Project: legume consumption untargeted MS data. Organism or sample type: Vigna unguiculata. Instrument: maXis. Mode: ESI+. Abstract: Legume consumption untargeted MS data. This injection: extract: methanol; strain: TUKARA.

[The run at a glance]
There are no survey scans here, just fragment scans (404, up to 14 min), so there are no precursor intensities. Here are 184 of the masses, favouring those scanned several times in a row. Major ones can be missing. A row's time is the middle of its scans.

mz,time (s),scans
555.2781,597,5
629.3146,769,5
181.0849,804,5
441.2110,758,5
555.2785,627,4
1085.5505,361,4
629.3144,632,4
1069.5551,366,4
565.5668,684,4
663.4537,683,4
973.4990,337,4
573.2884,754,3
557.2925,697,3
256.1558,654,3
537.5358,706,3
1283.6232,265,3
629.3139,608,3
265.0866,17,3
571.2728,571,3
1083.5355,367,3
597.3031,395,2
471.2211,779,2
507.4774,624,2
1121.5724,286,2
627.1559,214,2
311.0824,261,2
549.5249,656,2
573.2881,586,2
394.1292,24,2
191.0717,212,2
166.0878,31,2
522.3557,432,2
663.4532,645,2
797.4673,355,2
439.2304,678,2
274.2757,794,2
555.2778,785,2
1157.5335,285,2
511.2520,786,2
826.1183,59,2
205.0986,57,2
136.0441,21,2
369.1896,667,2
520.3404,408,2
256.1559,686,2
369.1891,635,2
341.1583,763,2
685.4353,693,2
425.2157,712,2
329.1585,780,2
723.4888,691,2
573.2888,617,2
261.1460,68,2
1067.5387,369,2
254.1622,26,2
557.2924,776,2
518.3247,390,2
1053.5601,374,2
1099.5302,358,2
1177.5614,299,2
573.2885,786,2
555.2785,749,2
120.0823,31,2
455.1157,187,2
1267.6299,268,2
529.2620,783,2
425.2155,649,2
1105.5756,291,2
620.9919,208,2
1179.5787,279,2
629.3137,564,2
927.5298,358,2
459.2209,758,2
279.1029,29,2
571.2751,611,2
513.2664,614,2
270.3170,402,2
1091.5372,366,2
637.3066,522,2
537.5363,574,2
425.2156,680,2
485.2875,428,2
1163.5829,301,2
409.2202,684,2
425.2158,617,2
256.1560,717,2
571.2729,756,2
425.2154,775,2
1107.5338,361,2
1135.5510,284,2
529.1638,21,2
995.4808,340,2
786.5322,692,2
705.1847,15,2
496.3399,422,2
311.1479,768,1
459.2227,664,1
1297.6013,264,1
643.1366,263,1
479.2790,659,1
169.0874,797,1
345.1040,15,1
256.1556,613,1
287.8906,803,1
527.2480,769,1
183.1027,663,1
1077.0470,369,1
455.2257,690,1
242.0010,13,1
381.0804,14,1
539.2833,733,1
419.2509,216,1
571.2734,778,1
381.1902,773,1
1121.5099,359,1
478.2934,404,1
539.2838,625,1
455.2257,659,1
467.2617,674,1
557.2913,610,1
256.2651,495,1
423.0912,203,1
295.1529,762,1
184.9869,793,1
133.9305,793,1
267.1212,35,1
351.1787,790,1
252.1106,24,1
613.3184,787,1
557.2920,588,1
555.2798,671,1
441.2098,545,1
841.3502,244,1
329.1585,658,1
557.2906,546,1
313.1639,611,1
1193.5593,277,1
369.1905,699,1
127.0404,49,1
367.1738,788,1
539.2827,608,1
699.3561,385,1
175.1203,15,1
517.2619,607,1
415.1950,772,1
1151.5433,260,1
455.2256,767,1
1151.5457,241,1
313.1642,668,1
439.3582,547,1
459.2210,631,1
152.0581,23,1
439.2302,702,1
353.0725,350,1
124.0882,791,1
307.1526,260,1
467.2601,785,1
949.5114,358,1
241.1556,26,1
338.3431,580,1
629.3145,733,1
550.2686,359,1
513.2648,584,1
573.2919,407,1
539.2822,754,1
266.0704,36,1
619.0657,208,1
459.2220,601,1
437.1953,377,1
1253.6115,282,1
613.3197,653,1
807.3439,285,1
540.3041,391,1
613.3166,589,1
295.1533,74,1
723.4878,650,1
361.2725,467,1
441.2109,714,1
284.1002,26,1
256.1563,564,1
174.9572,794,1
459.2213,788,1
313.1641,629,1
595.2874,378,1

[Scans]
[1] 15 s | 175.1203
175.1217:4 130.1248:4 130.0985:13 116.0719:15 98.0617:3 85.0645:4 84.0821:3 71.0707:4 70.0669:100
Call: Likely Arginine, NC(N)=NCCCC(N)C(=O)O (C6H14N4O2, [M+H]+). Class: Carboxylic acids and derivatives.
Peak assignments: 70.0669: C4H8N+; 116.0719: C5H10NO2+ (CH5N3 lost); 130.0985: C5H12N3O+ (CH3NO lost); 175.1217: C6H15N4O2+ precursor
Structure candidates for C6H14N4O2 [M+H]+, most likely first: Arginine, NC(N)=NCCCC(N)C(=O)O 84%; other 16%

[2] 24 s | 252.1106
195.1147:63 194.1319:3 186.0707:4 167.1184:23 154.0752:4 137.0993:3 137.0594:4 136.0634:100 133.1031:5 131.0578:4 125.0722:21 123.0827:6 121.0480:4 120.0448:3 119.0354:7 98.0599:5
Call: [M+H]+ of C10H13N5O3; a weak lead is Deoxyadenosine, Nc1ncnc2c1ncn2C1CC(O)C(CO)O1 or something close to it.
Peak assignments: 119.0354: C5H3N4+; 125.0722: C6H9N2O+; 136.0634: C5H6N5+
Structure candidates for C10H13N5O3 [M+H]+, most likely first: Deoxyadenosine, Nc1ncnc2c1ncn2C1CC(O)C(CO)O1 40%; 5'-deoxyadenosine, CC1OC(n2cnc3c(N)ncnc32)C(O)C1O 6%; cordycepin, Nc1ncnc2c1ncn2C1OC(CO)CC1O 5%; other 49%

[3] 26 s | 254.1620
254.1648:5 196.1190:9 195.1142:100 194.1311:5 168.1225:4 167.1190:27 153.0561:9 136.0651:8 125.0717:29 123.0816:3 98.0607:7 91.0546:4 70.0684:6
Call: [M+H]+ of C11H19N5O2; a weak lead is Verpacamide A, NC(N)=NCCCC1NC(=O)C2CCCN2C1=O or something close to it.
Peak assignments: 91.0546: C7H7+; 98.0607: C5H8NO+; 125.0717: C6H9N2O+; 167.1190: C9H15N2O+ (C2H5N3O lost); 194.1311: C10H16N3O+ (CH4N2O lost); 254.1648: C11H20N5O2+ precursor

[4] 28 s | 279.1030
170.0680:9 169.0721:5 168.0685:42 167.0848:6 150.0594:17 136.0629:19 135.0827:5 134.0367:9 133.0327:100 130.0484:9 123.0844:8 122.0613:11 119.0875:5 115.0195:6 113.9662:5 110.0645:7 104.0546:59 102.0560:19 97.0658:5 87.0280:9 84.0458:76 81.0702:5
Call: C10H18N2O5S, [M+H]+: gamma-Glutamylmethionine or an isomer (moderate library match). C(CSC)C(NC(=O)CCC(N)C(=O)O)C(=O)O.
Peak assignments: 84.0458: C4H6NO+; 87.0280: C4H7S+; 102.0560: C4H8NO2+; 104.0546: C4H10NS+; 122.0613: C7H8NO+; 133.0327: C5H9O2S+; 150.0594: C5H12NO2S+; 168.0685: C8H10NO3+

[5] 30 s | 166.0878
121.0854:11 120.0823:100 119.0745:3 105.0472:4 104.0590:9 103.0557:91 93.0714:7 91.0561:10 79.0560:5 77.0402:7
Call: C9H11NO2, seen as [M+H]+. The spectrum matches Phenylalanine, NC(Cc1ccccc1)C(=O)O (MSI level 2).
Peak assignments: 79.0560: C6H7+ (C3H5NO2 lost); 91.0561: C7H7+ benzyl/tropylium; 93.0714: C7H9+ (C2H3NO2 lost); 103.0557: C8H7+ (CH5NO2 lost); 120.0823: C8H10N+ phenylalanine immonium

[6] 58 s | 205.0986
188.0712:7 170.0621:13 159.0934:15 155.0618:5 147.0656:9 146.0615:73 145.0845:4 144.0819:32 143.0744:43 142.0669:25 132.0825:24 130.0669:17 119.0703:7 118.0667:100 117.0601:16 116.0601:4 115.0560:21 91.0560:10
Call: Putatively Tryptophan (C11H12N2O2, [M+H]+): NC(Cc1c[nH]c2ccccc12)C(=O)O.
Peak assignments: 91.0560: C7H7+; 115.0560: C9H7+ (C2H6N2O2 lost); 118.0667: C8H8N+ (C3H5NO2 lost); 130.0669: C9H8N+ indolylmethyl (quinolinium); 132.0825: C9H10N+ (C2H3NO2 lost); 142.0669: C10H8N+ (CH5NO2 lost); 144.0819: C10H10N+ (CH3NO2 lost); 146.0615: C9H8NO+ (C2H5NO lost); 159.0934: C10H11N2+ tryptophan immonium; 170.0621: C11H8NO+ (H2O + NH3 lost); 188.0712: C11H10NO2+ (NH3 lost)

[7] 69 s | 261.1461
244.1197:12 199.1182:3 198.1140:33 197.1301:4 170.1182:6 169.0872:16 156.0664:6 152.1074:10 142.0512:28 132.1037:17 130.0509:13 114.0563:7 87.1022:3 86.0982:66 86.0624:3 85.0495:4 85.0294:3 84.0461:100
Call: Formula C11H20N2O5, ion [M+H]+. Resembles gamma-Glutamylleucine (CC(C)CC(N=C(O)CCC(N)C(=O)O)C(=O)O) but not peak for peak; possibly an isomer.
Peak assignments: 84.0461: C4H6NO+; 86.0982: C5H12N+; 130.0509: C5H8NO3+; 132.1037: C6H14NO2+; 142.0512: C6H8NO3+; 152.1074: C9H14NO+; 170.1182: C9H16NO2+ (C2H5NO3 lost); 197.1301: C10H17N2O2+ (CH2O2 + H2O lost); 198.1140: C10H16NO3+ (CH5NO2 lost)

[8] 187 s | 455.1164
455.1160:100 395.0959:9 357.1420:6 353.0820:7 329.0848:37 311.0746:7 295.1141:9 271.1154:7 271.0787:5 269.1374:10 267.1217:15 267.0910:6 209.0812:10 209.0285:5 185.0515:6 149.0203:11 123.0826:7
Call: [M+Na]+ of C18H24O12; a weak lead is Licoagroside B, Cc1occc(=O)c1OC1OC(COC(=O)CC(C)(O)CC(=O)O)C(O)C(O)C1O or something close to it.
Peak assignments: 209.0285: C4H10NaO8+; 267.0910: C13H15O6+; 267.1217: C12H20NaO5+; 271.1154: C11H20NaO6+; 311.0746: C12H16NaO8+; 329.0848: C12H18NaO9+; 395.0959: C16H20NaO10+ (C2H4O2 lost); 455.1160: C18H24NaO12+ precursor

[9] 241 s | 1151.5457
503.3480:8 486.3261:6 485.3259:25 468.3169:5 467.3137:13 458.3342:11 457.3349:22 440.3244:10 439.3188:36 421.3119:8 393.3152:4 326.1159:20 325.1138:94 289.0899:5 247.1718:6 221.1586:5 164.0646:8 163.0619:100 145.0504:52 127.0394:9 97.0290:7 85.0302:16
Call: [M+H]+ of C54H86O26; a weak lead is CC1(C)CCC2(C(=O)OC3OC(COC4OC(CO)C(O)C(O)C4OC4OC(CO)C(O)C(O)C4O)C(O)C(OC4OC(CO)C(O)C(O)C4O)C3O)C(O)CC3(C)C(=CCC4C5(C)CCC(O)C(C)(C(=O)O)C5CCC43C)C2C1 or something close to it. Class: Prenol lipids.
Peak assignments: 85.0302: C4H5O2+; 97.0290: C5H5O2+; 127.0394: C6H7O3+; 145.0504: C6H9O4+; 163.0619: C6H11O5+; 221.1586: C14H21O2+; 247.1718: C16H23O2+; 289.0899: C19H13O3+; 393.3152: C28H41O+; 421.3119: C29H41O2+; 457.3349: C29H45O4+; 503.3480: C30H47O6+
Structure candidates for C54H86O26 [M+H]+, most likely first: CC1(C)CCC2(C(=O)OC3OC(COC4OC(CO)C(O)C(O)C4OC4OC(CO)C(O)C(O)C4O)C(O)C(OC4OC(CO)C(O)C(O)C4O)C3O)C(O)CC3(C)C(=CCC4C5(C)CCC(O)C(C)(C(=O)O)C5CCC43C)C2C1 11%; CC1(C)CCC2(C(=O)OC3OC(COC4OC(COC5OC(CO)C(O)C(O)C5O)C(O)C(O)C4O)C(O)C(OC4OC(CO)C(O)C(O)C4O)C3O)C(O)CC3(C)C(=CCC4C5(C)CCC(O)C(C)(C(=O)O)C5CCC43C)C2C1 3%; other 86%

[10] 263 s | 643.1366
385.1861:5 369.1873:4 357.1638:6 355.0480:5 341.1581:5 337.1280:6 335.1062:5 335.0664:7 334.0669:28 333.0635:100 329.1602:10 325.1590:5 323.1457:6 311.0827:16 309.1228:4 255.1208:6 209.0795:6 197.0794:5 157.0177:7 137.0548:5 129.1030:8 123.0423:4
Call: Likely Sulfadimethoxine, COc1cc(NS(=O)(=O)c2ccc(N)cc2)nc(OC)n1 (C12H14N4O4S, [2M+Na]+). This ion alone may not settle the call.
Peak assignments: 129.1030: C6H13N2O+

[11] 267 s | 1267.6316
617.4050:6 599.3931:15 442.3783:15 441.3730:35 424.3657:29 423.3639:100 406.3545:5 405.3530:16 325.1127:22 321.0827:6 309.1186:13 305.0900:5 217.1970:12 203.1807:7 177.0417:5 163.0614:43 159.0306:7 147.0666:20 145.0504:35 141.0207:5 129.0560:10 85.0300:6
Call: [M+H]+ of C60H98O28; a weak lead is CC1OC(OC2C(OC3C(OC4CCC5(C)C(CCC6(C)C5CC=C5C7CC(C)(C)CC(OC8OC(CO)C(O)C(O)C8OC8OC(CO)C(O)C(O)C8O)C7(C)CCC56C)C4(C)CO)OC(C(=O)O)C(O)C3O)OC(CO)C(O)C2O)C(O)C(O)C1O or something close to it.
Peak assignments: 85.0300: C4H5O2+; 129.0560: C6H9O3+; 141.0207: C6H5O4+; 145.0504: C6H9O4+; 147.0666: C6H11O4+; 159.0306: C6H7O5+; 163.0614: C6H11O5+; 177.0417: C6H9O6+; 203.1807: C15H23+; 217.1970: C16H25+; 305.0900: C12H17O9+; 405.3530: C30H45+; 423.3639: C30H47O+; 441.3730: C30H49O2+

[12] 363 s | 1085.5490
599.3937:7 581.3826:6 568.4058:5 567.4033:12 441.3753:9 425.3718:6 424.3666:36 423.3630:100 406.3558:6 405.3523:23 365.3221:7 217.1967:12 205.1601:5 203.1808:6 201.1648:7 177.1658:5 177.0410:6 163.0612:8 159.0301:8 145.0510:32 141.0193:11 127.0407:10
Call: [M+H]+ of C54H84O22; probably CC1=C(O)C(=O)CC(OC2CC(C)(C)CC3C4=CCC5C6(C)CCC(OC7OC(C(=O)O)C(O)C(O)C7OC7OC(CO)C(O)C(O)C7OC7OC(CO)C(O)C(O)C7O)C(C)(CO)C6CCC5(C)C4(C)CCC23C)O1 or a near isomer. Class: Prenol lipids.
Peak assignments: 127.0407: C6H7O3+; 141.0193: C6H5O4+; 145.0510: C6H9O4+; 159.0301: C6H7O5+; 163.0612: C6H11O5+; 177.0410: C6H9O6+; 177.1658: C13H21+; 201.1648: C15H21+; 203.1808: C15H23+; 205.1601: C14H21O+; 217.1967: C16H25+; 365.3221: C27H41+; 405.3523: C30H45+; 423.3630: C30H47O+; 441.3753: C30H49O2+

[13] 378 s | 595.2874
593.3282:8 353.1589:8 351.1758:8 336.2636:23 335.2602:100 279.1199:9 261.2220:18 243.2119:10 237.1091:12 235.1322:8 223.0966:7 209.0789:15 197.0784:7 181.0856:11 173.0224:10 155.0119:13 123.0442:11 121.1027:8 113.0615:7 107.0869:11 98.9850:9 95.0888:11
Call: A weak lead: LPI 18:3, C27H47O12P, [M+H]+.
Peak assignments: 98.9850: H4O4P+; 107.0869: C8H11+; 113.0615: C6H9O2+; 121.1027: C9H13+; 155.0119: C3H8O5P+; 173.0224: C3H10O6P+; 223.0966: C12H15O4+; 243.2119: C18H27+; 261.2220: C18H29O+; 335.2602: C21H35O3+

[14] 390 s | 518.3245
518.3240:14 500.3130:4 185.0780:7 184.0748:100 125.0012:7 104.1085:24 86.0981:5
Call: [M+H]+ of LPC 18:3, C26H48NO7P (rule-based lipid annotation).
Peak assignments: 86.0981: C5H12N+; 104.1085: C5H14NO+; 125.0012: C2H6O4P+; 184.0748: C5H15NO4P+; 518.3240: C26H49NO7P+ precursor

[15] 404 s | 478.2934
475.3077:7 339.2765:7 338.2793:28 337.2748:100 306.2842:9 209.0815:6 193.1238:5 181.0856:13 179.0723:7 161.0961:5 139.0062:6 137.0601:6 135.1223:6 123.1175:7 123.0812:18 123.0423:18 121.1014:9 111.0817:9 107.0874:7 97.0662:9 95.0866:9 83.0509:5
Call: Lipid: LPE 18:2 (C23H44NO7P, [M+H]+).
Peak assignments: 83.0509: C5H7O+; 95.0866: C7H11+; 97.0662: C6H9O+; 107.0874: C8H11+; 111.0817: C7H11O+; 121.1014: C9H13+; 123.1175: C9H15+; 161.0961: C11H13O+; 193.1238: C12H17O2+; 306.2842: C20H36NO+; 337.2748: C21H37O3+

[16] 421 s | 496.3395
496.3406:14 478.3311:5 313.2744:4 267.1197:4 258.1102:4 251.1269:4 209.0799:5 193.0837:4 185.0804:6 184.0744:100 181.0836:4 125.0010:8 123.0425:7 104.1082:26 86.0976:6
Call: [M+H]+ of LPC 16:0, C24H50NO7P (rule-based lipid annotation).
Peak assignments: 86.0976: C5H12N+; 104.1082: C5H14NO+; 125.0010: C2H6O4P+; 184.0744: C5H15NO4P+; 313.2744: C19H37O3+; 478.3311: C24H49NO6P+ (H2O lost); 496.3406: C24H51NO7P+ precursor

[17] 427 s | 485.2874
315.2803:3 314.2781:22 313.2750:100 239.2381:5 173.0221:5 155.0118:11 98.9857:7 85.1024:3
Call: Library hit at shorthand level: LPG 16:0 | C22H45O9P | [M+H]+.
Peak assignments: 155.0118: C3H8O5P+; 173.0221: C3H10O6P+; 239.2381: C16H31O+; 313.2750: C19H37O3+

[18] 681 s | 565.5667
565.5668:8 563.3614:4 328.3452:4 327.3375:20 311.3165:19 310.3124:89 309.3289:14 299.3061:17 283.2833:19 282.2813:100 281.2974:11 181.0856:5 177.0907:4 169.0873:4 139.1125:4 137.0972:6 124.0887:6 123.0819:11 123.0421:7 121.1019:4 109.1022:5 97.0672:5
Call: [M+H]+ of C36H72N2O2; probably N-[2-(hexadecanoylamino)ethyl]octadecanamide, CCCCCCCCCCCCCCCCCC(=O)NCCNC(=O)CCCCCCCCCCCCCCC or a near isomer.
Peak assignments: 97.0672: C6H9O+; 109.1022: C8H13+; 121.1019: C9H13+; 137.0972: C9H13O+; 281.2974: C18H37N2+; 282.2813: C18H36NO+; 299.3061: C18H39N2O+; 309.3289: C20H41N2+; 310.3124: C20H40NO+; 327.3375: C20H43N2O+; 565.5668: C36H73N2O2+ precursor

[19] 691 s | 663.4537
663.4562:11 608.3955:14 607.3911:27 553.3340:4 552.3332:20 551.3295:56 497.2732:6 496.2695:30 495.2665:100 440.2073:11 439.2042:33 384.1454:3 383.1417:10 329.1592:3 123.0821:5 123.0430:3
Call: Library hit: Tris(2,4-di-tert-butylphenyl)phosphate; C42H63O4P; [M+H]+; CC(C)(C)c1ccc(OP(=O)(Oc2ccc(C(C)(C)C)cc2C(C)(C)C)Oc2ccc(C(C)(C)C)cc2C(C)(C)C)c(C(C)(C)C)c1.
Peak assignments: 383.1417: C22H24O4P+; 439.2042: C26H32O4P+; 495.2665: C30H40O4P+; 551.3295: C34H48O4P+; 607.3911: C38H56O4P+ (C4H8 lost); 663.4562: C42H64O4P+ precursor

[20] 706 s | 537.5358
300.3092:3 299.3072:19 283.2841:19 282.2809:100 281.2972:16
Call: [M+H]+ of C34H68N2O2; a weak lead is N-[2-(hexadecanoylamino)ethyl]hexadecanamide, CCCCCCCCCCCCCCCC(=O)NCCNC(=O)CCCCCCCCCCCCCCC or something close to it. Class: Fatty Acyls.
Peak assignments: 281.2972: C18H37N2+; 282.2809: C18H36NO+; 299.3072: C18H39N2O+

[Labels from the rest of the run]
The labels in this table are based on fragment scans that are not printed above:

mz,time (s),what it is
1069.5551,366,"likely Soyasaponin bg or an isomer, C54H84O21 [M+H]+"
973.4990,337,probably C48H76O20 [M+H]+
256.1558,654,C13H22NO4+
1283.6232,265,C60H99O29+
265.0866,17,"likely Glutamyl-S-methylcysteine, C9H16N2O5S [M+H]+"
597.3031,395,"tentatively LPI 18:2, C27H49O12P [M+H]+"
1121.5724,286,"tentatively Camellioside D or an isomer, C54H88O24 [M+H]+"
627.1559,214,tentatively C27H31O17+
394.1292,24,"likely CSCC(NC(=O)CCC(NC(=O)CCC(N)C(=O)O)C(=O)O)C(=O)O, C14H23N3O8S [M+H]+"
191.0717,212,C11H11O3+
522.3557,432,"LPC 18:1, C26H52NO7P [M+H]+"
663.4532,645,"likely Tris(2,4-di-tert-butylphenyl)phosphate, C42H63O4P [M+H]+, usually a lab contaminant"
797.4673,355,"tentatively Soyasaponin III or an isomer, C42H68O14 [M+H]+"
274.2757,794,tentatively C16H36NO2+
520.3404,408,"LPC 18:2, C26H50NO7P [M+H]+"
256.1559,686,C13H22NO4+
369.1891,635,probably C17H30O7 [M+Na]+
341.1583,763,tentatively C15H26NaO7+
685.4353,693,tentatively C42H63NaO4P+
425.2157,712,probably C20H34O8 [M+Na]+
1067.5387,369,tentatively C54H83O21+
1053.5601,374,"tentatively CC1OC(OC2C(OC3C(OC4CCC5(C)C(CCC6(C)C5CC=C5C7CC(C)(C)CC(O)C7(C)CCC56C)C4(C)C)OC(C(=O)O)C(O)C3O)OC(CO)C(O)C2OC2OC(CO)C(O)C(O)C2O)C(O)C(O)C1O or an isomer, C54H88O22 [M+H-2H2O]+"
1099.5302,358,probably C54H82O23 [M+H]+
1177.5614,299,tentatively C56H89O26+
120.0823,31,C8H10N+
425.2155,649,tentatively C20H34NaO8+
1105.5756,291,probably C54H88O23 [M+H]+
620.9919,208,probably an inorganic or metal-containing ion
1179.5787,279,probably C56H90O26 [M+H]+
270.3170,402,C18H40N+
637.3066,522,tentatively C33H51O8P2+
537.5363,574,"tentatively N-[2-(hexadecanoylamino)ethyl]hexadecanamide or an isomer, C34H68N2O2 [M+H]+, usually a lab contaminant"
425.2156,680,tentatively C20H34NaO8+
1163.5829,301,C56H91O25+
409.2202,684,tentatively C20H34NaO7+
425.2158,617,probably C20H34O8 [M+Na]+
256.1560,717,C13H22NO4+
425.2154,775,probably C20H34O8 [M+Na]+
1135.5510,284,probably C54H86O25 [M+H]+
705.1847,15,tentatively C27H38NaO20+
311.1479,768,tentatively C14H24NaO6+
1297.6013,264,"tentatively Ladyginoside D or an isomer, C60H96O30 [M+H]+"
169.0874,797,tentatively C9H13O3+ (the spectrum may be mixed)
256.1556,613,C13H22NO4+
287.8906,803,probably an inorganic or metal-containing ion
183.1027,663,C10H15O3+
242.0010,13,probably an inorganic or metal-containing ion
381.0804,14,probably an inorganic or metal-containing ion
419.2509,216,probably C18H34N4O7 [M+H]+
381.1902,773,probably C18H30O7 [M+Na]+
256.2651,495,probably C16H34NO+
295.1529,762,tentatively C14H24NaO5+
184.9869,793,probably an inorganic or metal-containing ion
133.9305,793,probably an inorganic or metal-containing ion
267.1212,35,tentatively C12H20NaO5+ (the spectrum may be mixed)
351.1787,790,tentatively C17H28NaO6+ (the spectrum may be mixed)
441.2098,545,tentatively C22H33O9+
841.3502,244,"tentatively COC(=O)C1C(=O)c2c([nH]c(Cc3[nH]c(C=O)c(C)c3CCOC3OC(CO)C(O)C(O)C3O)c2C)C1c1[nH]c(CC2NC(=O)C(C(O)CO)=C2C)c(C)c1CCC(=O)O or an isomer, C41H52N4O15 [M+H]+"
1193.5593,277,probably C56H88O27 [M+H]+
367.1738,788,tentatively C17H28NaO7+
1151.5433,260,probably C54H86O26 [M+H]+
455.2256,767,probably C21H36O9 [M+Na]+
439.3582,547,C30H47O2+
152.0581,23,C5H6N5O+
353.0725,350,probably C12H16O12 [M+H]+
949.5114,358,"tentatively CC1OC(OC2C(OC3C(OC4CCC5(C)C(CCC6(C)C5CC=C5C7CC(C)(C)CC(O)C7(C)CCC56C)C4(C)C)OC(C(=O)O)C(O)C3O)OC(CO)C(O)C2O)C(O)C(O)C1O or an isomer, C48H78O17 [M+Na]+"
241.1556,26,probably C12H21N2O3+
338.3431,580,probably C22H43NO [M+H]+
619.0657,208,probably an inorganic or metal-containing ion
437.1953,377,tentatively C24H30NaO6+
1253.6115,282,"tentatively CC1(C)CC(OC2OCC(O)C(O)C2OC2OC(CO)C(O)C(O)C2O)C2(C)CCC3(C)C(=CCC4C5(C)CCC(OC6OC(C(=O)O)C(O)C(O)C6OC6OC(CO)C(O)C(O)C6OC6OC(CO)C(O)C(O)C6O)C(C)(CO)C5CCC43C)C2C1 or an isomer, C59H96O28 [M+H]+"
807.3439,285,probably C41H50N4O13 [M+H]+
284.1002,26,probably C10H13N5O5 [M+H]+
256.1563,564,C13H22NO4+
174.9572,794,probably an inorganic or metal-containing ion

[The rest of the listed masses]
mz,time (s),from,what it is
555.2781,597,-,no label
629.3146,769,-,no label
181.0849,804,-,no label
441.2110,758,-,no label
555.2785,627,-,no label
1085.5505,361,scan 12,"likely CC1=C(O)C(=O)CC(OC2CC(C)(C)CC3C4=CCC5C6(C)CCC(OC7OC(C(=O)O)C(O)C(O)C7OC7OC(CO)C(O)C(O)C7OC7OC(CO)C(O)C(O)C7O)C(C)(CO)C6CCC5(C)C4(C)CCC23C)O1 or an isomer, C54H84O22 [M+H]+"
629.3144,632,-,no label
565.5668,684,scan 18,"likely N-[2-(hexadecanoylamino)ethyl]octadecanamide or an isomer, C36H72N2O2 [M+H]+, usually a lab contaminant"
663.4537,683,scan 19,"putatively Tris(2,4-di-tert-butylphenyl)phosphate, C42H63O4P [M+H]+, usually a lab contaminant"
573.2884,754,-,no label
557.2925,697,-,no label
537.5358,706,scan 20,"tentatively N-[2-(hexadecanoylamino)ethyl]hexadecanamide or an isomer, C34H68N2O2 [M+H]+, usually a lab contaminant"
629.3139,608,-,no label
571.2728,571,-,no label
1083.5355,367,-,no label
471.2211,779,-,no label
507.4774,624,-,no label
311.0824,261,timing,"probably [M+H]+ of the molecule that gives 643.1366 (likely Sulfadimethoxine), often an added standard"
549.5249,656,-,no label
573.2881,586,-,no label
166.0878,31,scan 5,"putatively Phenylalanine, C9H11NO2 [M+H]+"
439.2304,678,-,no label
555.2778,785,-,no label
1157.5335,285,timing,probably [M+Na]+ of the molecule that gives 1135.5510 (C54H86O25)
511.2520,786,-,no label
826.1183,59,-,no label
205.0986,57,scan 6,"putatively Tryptophan, C11H12N2O2 [M+H]+"
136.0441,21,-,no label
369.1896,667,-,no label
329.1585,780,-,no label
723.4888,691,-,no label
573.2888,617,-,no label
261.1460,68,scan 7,"tentatively gamma-Glutamylleucine or an isomer, C11H20N2O5 [M+H]+"
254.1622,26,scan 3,"tentatively Verpacamide A or an isomer, C11H19N5O2 [M+H]+"
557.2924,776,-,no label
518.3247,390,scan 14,"LPC 18:3, C26H48NO7P [M+H]+"
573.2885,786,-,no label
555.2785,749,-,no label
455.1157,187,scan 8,"tentatively Licoagroside B or an isomer, C18H24O12 [M+Na]+"
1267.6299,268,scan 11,"tentatively CC1OC(OC2C(OC3C(OC4CCC5(C)C(CCC6(C)C5CC=C5C7CC(C)(C)CC(OC8OC(CO)C(O)C(O)C8OC8OC(CO)C(O)C(O)C8O)C7(C)CCC56C)C4(C)CO)OC(C(=O)O)C(O)C3O)OC(CO)C(O)C2O)C(O)C(O)C1O or an isomer, C60H98O28 [M+H]+"
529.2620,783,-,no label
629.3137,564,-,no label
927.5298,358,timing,probably [M+H]+ of the molecule that gives 949.5114 (C48H78O17)
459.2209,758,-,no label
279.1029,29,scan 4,"tentatively gamma-Glutamylmethionine or an isomer, C10H18N2O5S [M+H]+"
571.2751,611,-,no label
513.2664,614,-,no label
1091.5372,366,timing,probably [M+Na]+ of the molecule that gives 1069.5551 (likely Soyasaponin bg or an isomer)
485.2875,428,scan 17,"putatively LPG 16:0, C22H45O9P [M+H]+"
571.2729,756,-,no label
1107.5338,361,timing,probably [M+Na]+ of the molecule that gives 1085.5505 (C54H84O22)
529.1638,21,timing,probably [2M+H]+ of the molecule that gives 265.0866 (likely Glutamyl-S-methylcysteine)
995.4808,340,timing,probably [M+Na]+ of the molecule that gives 973.4990 (C48H76O20)
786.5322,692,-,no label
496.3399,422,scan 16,"LPC 16:0, C24H50NO7P [M+H]+"
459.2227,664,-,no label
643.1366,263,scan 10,"likely Sulfadimethoxine, C12H14N4O4S [2M+Na]+, often an added standard"
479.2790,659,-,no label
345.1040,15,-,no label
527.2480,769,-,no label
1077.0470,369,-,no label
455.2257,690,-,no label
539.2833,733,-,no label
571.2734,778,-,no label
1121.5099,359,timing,probably [M+Na]+ of the molecule that gives 1099.5302 (C54H82O23)
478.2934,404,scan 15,"LPE 18:2, C23H44NO7P [M+H]+"
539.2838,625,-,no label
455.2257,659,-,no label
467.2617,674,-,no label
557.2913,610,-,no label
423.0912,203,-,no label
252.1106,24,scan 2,"tentatively Deoxyadenosine or an isomer, C10H13N5O3 [M+H]+"
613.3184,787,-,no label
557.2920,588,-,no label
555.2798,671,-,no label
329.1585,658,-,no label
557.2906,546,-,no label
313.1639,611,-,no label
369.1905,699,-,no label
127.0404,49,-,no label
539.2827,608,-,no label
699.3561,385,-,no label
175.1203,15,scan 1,"likely Arginine, C6H14N4O2 [M+H]+"
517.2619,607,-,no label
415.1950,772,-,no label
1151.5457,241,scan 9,"tentatively CC1(C)CCC2(C(=O)OC3OC(COC4OC(CO)C(O)C(O)C4OC4OC(CO)C(O)C(O)C4O)C(O)C(OC4OC(CO)C(O)C(O)C4O)C3O)C(O)CC3(C)C(=CCC4C5(C)CCC(O)C(C)(C(=O)O)C5CCC43C)C2C1 or an isomer, C54H86O26 [M+H]+"
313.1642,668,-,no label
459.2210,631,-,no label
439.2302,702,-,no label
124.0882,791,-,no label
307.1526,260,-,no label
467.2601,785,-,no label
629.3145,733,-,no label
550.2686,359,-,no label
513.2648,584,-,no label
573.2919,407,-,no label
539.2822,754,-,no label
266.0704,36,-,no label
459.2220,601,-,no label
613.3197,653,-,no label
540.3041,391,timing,probably [M+Na]+ of the molecule that gives 518.3247 (LPC 18:3)
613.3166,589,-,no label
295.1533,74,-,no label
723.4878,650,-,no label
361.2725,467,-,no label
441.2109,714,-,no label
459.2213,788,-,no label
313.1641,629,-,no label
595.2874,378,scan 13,"tentatively LPI 18:3, C27H47O12P [M+H]+"

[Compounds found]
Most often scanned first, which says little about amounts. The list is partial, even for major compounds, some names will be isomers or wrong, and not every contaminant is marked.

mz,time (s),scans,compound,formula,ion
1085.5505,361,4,likely CC1=C(O)C(=O)CC(OC2CC(C)(C)CC3C4=CCC5C6(C)CCC(OC7OC(C(=O)O)C(O)C(O)C7OC7OC(CO)C(O)C(O)C7OC7OC(CO)C(O)C(O)C7O)C(C)(CO)C6CCC5(C)C4(C)CCC23C)O1 or an isomer,C54H84O22,[M+H]+
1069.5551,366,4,likely Soyasaponin bg or an isomer,C54H84O21,[M+H]+
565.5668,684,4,"likely N-[2-(hexadecanoylamino)ethyl]octadecanamide or an isomer, usually a lab contaminant",C36H72N2O2,[M+H]+
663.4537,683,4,"putatively Tris(2,4-di-tert-butylphenyl)phosphate, usually a lab contaminant",C42H63O4P,[M+H]+
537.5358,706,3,"tentatively N-[2-(hexadecanoylamino)ethyl]hexadecanamide or an isomer, usually a lab contaminant",C34H68N2O2,[M+H]+
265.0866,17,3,likely Glutamyl-S-methylcysteine,C9H16N2O5S,[M+H]+
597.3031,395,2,tentatively LPI 18:2,C27H49O12P,[M+H]+
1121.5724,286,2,tentatively Camellioside D or an isomer,C54H88O24,[M+H]+
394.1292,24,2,likely CSCC(NC(=O)CCC(NC(=O)CCC(N)C(=O)O)C(=O)O)C(=O)O,C14H23N3O8S,[M+H]+
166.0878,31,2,putatively Phenylalanine,C9H11NO2,[M+H]+
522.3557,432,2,LPC 18:1,C26H52NO7P,[M+H]+
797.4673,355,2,tentatively Soyasaponin III or an isomer,C42H68O14,[M+H]+
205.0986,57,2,putatively Tryptophan,C11H12N2O2,[M+H]+
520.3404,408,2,LPC 18:2,C26H50NO7P,[M+H]+
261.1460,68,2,tentatively gamma-Glutamylleucine or an isomer,C11H20N2O5,[M+H]+
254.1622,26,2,tentatively Verpacamide A or an isomer,C11H19N5O2,[M+H]+
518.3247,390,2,LPC 18:3,C26H48NO7P,[M+H]+
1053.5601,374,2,tentatively CC1OC(OC2C(OC3C(OC4CCC5(C)C(CCC6(C)C5CC=C5C7CC(C)(C)CC(O)C7(C)CCC56C)C4(C)C)OC(C(=O)O)C(O)C3O)OC(CO)C(O)C2OC2OC(CO)C(O)C(O)C2O)C(O)C(O)C1O or an isomer,C54H88O22,[M+H-2H2O]+
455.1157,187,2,tentatively Licoagroside B or an isomer,C18H24O12,[M+Na]+
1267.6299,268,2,tentatively CC1OC(OC2C(OC3C(OC4CCC5(C)C(CCC6(C)C5CC=C5C7CC(C)(C)CC(OC8OC(CO)C(O)C(O)C8OC8OC(CO)C(O)C(O)C8O)C7(C)CCC56C)C4(C)CO)OC(C(=O)O)C(O)C3O)OC(CO)C(O)C2O)C(O)C(O)C1O or an isomer,C60H98O28,[M+H]+
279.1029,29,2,tentatively gamma-Glutamylmethionine or an isomer,C10H18N2O5S,[M+H]+
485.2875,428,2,putatively LPG 16:0,C22H45O9P,[M+H]+
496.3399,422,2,LPC 16:0,C24H50NO7P,[M+H]+
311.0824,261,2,"likely Sulfadimethoxine, often an added standard",C12H14N4O4S,probably [M+H]+
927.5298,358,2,tentatively CC1OC(OC2C(OC3C(OC4CCC5(C)C(CCC6(C)C5CC=C5C7CC(C)(C)CC(O)C7(C)CCC56C)C4(C)C)OC(C(=O)O)C(O)C3O)OC(CO)C(O)C2O)C(O)C(O)C1O or an isomer,C48H78O17,probably [M+H]+
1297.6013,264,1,tentatively Ladyginoside D or an isomer,C60H96O30,[M+H]+
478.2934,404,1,LPE 18:2,C23H44NO7P,[M+H]+
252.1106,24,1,tentatively Deoxyadenosine or an isomer,C10H13N5O3,[M+H]+
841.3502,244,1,tentatively COC(=O)C1C(=O)c2c([nH]c(Cc3[nH]c(C=O)c(C)c3CCOC3OC(CO)C(O)C(O)C3O)c2C)C1c1[nH]c(CC2NC(=O)C(C(O)CO)=C2C)c(C)c1CCC(=O)O or an isomer,C41H52N4O15,[M+H]+
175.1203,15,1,likely Arginine,C6H14N4O2,[M+H]+
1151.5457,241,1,tentatively CC1(C)CCC2(C(=O)OC3OC(COC4OC(CO)C(O)C(O)C4OC4OC(CO)C(O)C(O)C4O)C(O)C(OC4OC(CO)C(O)C(O)C4O)C3O)C(O)CC3(C)C(=CCC4C5(C)CCC(O)C(C)(C(=O)O)C5CCC43C)C2C1 or an isomer,C54H86O26,[M+H]+
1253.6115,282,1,tentatively CC1(C)CC(OC2OCC(O)C(O)C2OC2OC(CO)C(O)C(O)C2O)C2(C)CCC3(C)C(=CCC4C5(C)CCC(OC6OC(C(=O)O)C(O)C(O)C6OC6OC(CO)C(O)C(O)C6OC6OC(CO)C(O)C(O)C6O)C(C)(CO)C5CCC43C)C2C1 or an isomer,C59H96O28,[M+H]+
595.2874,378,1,tentatively LPI 18:3,C27H47O12P,[M+H]+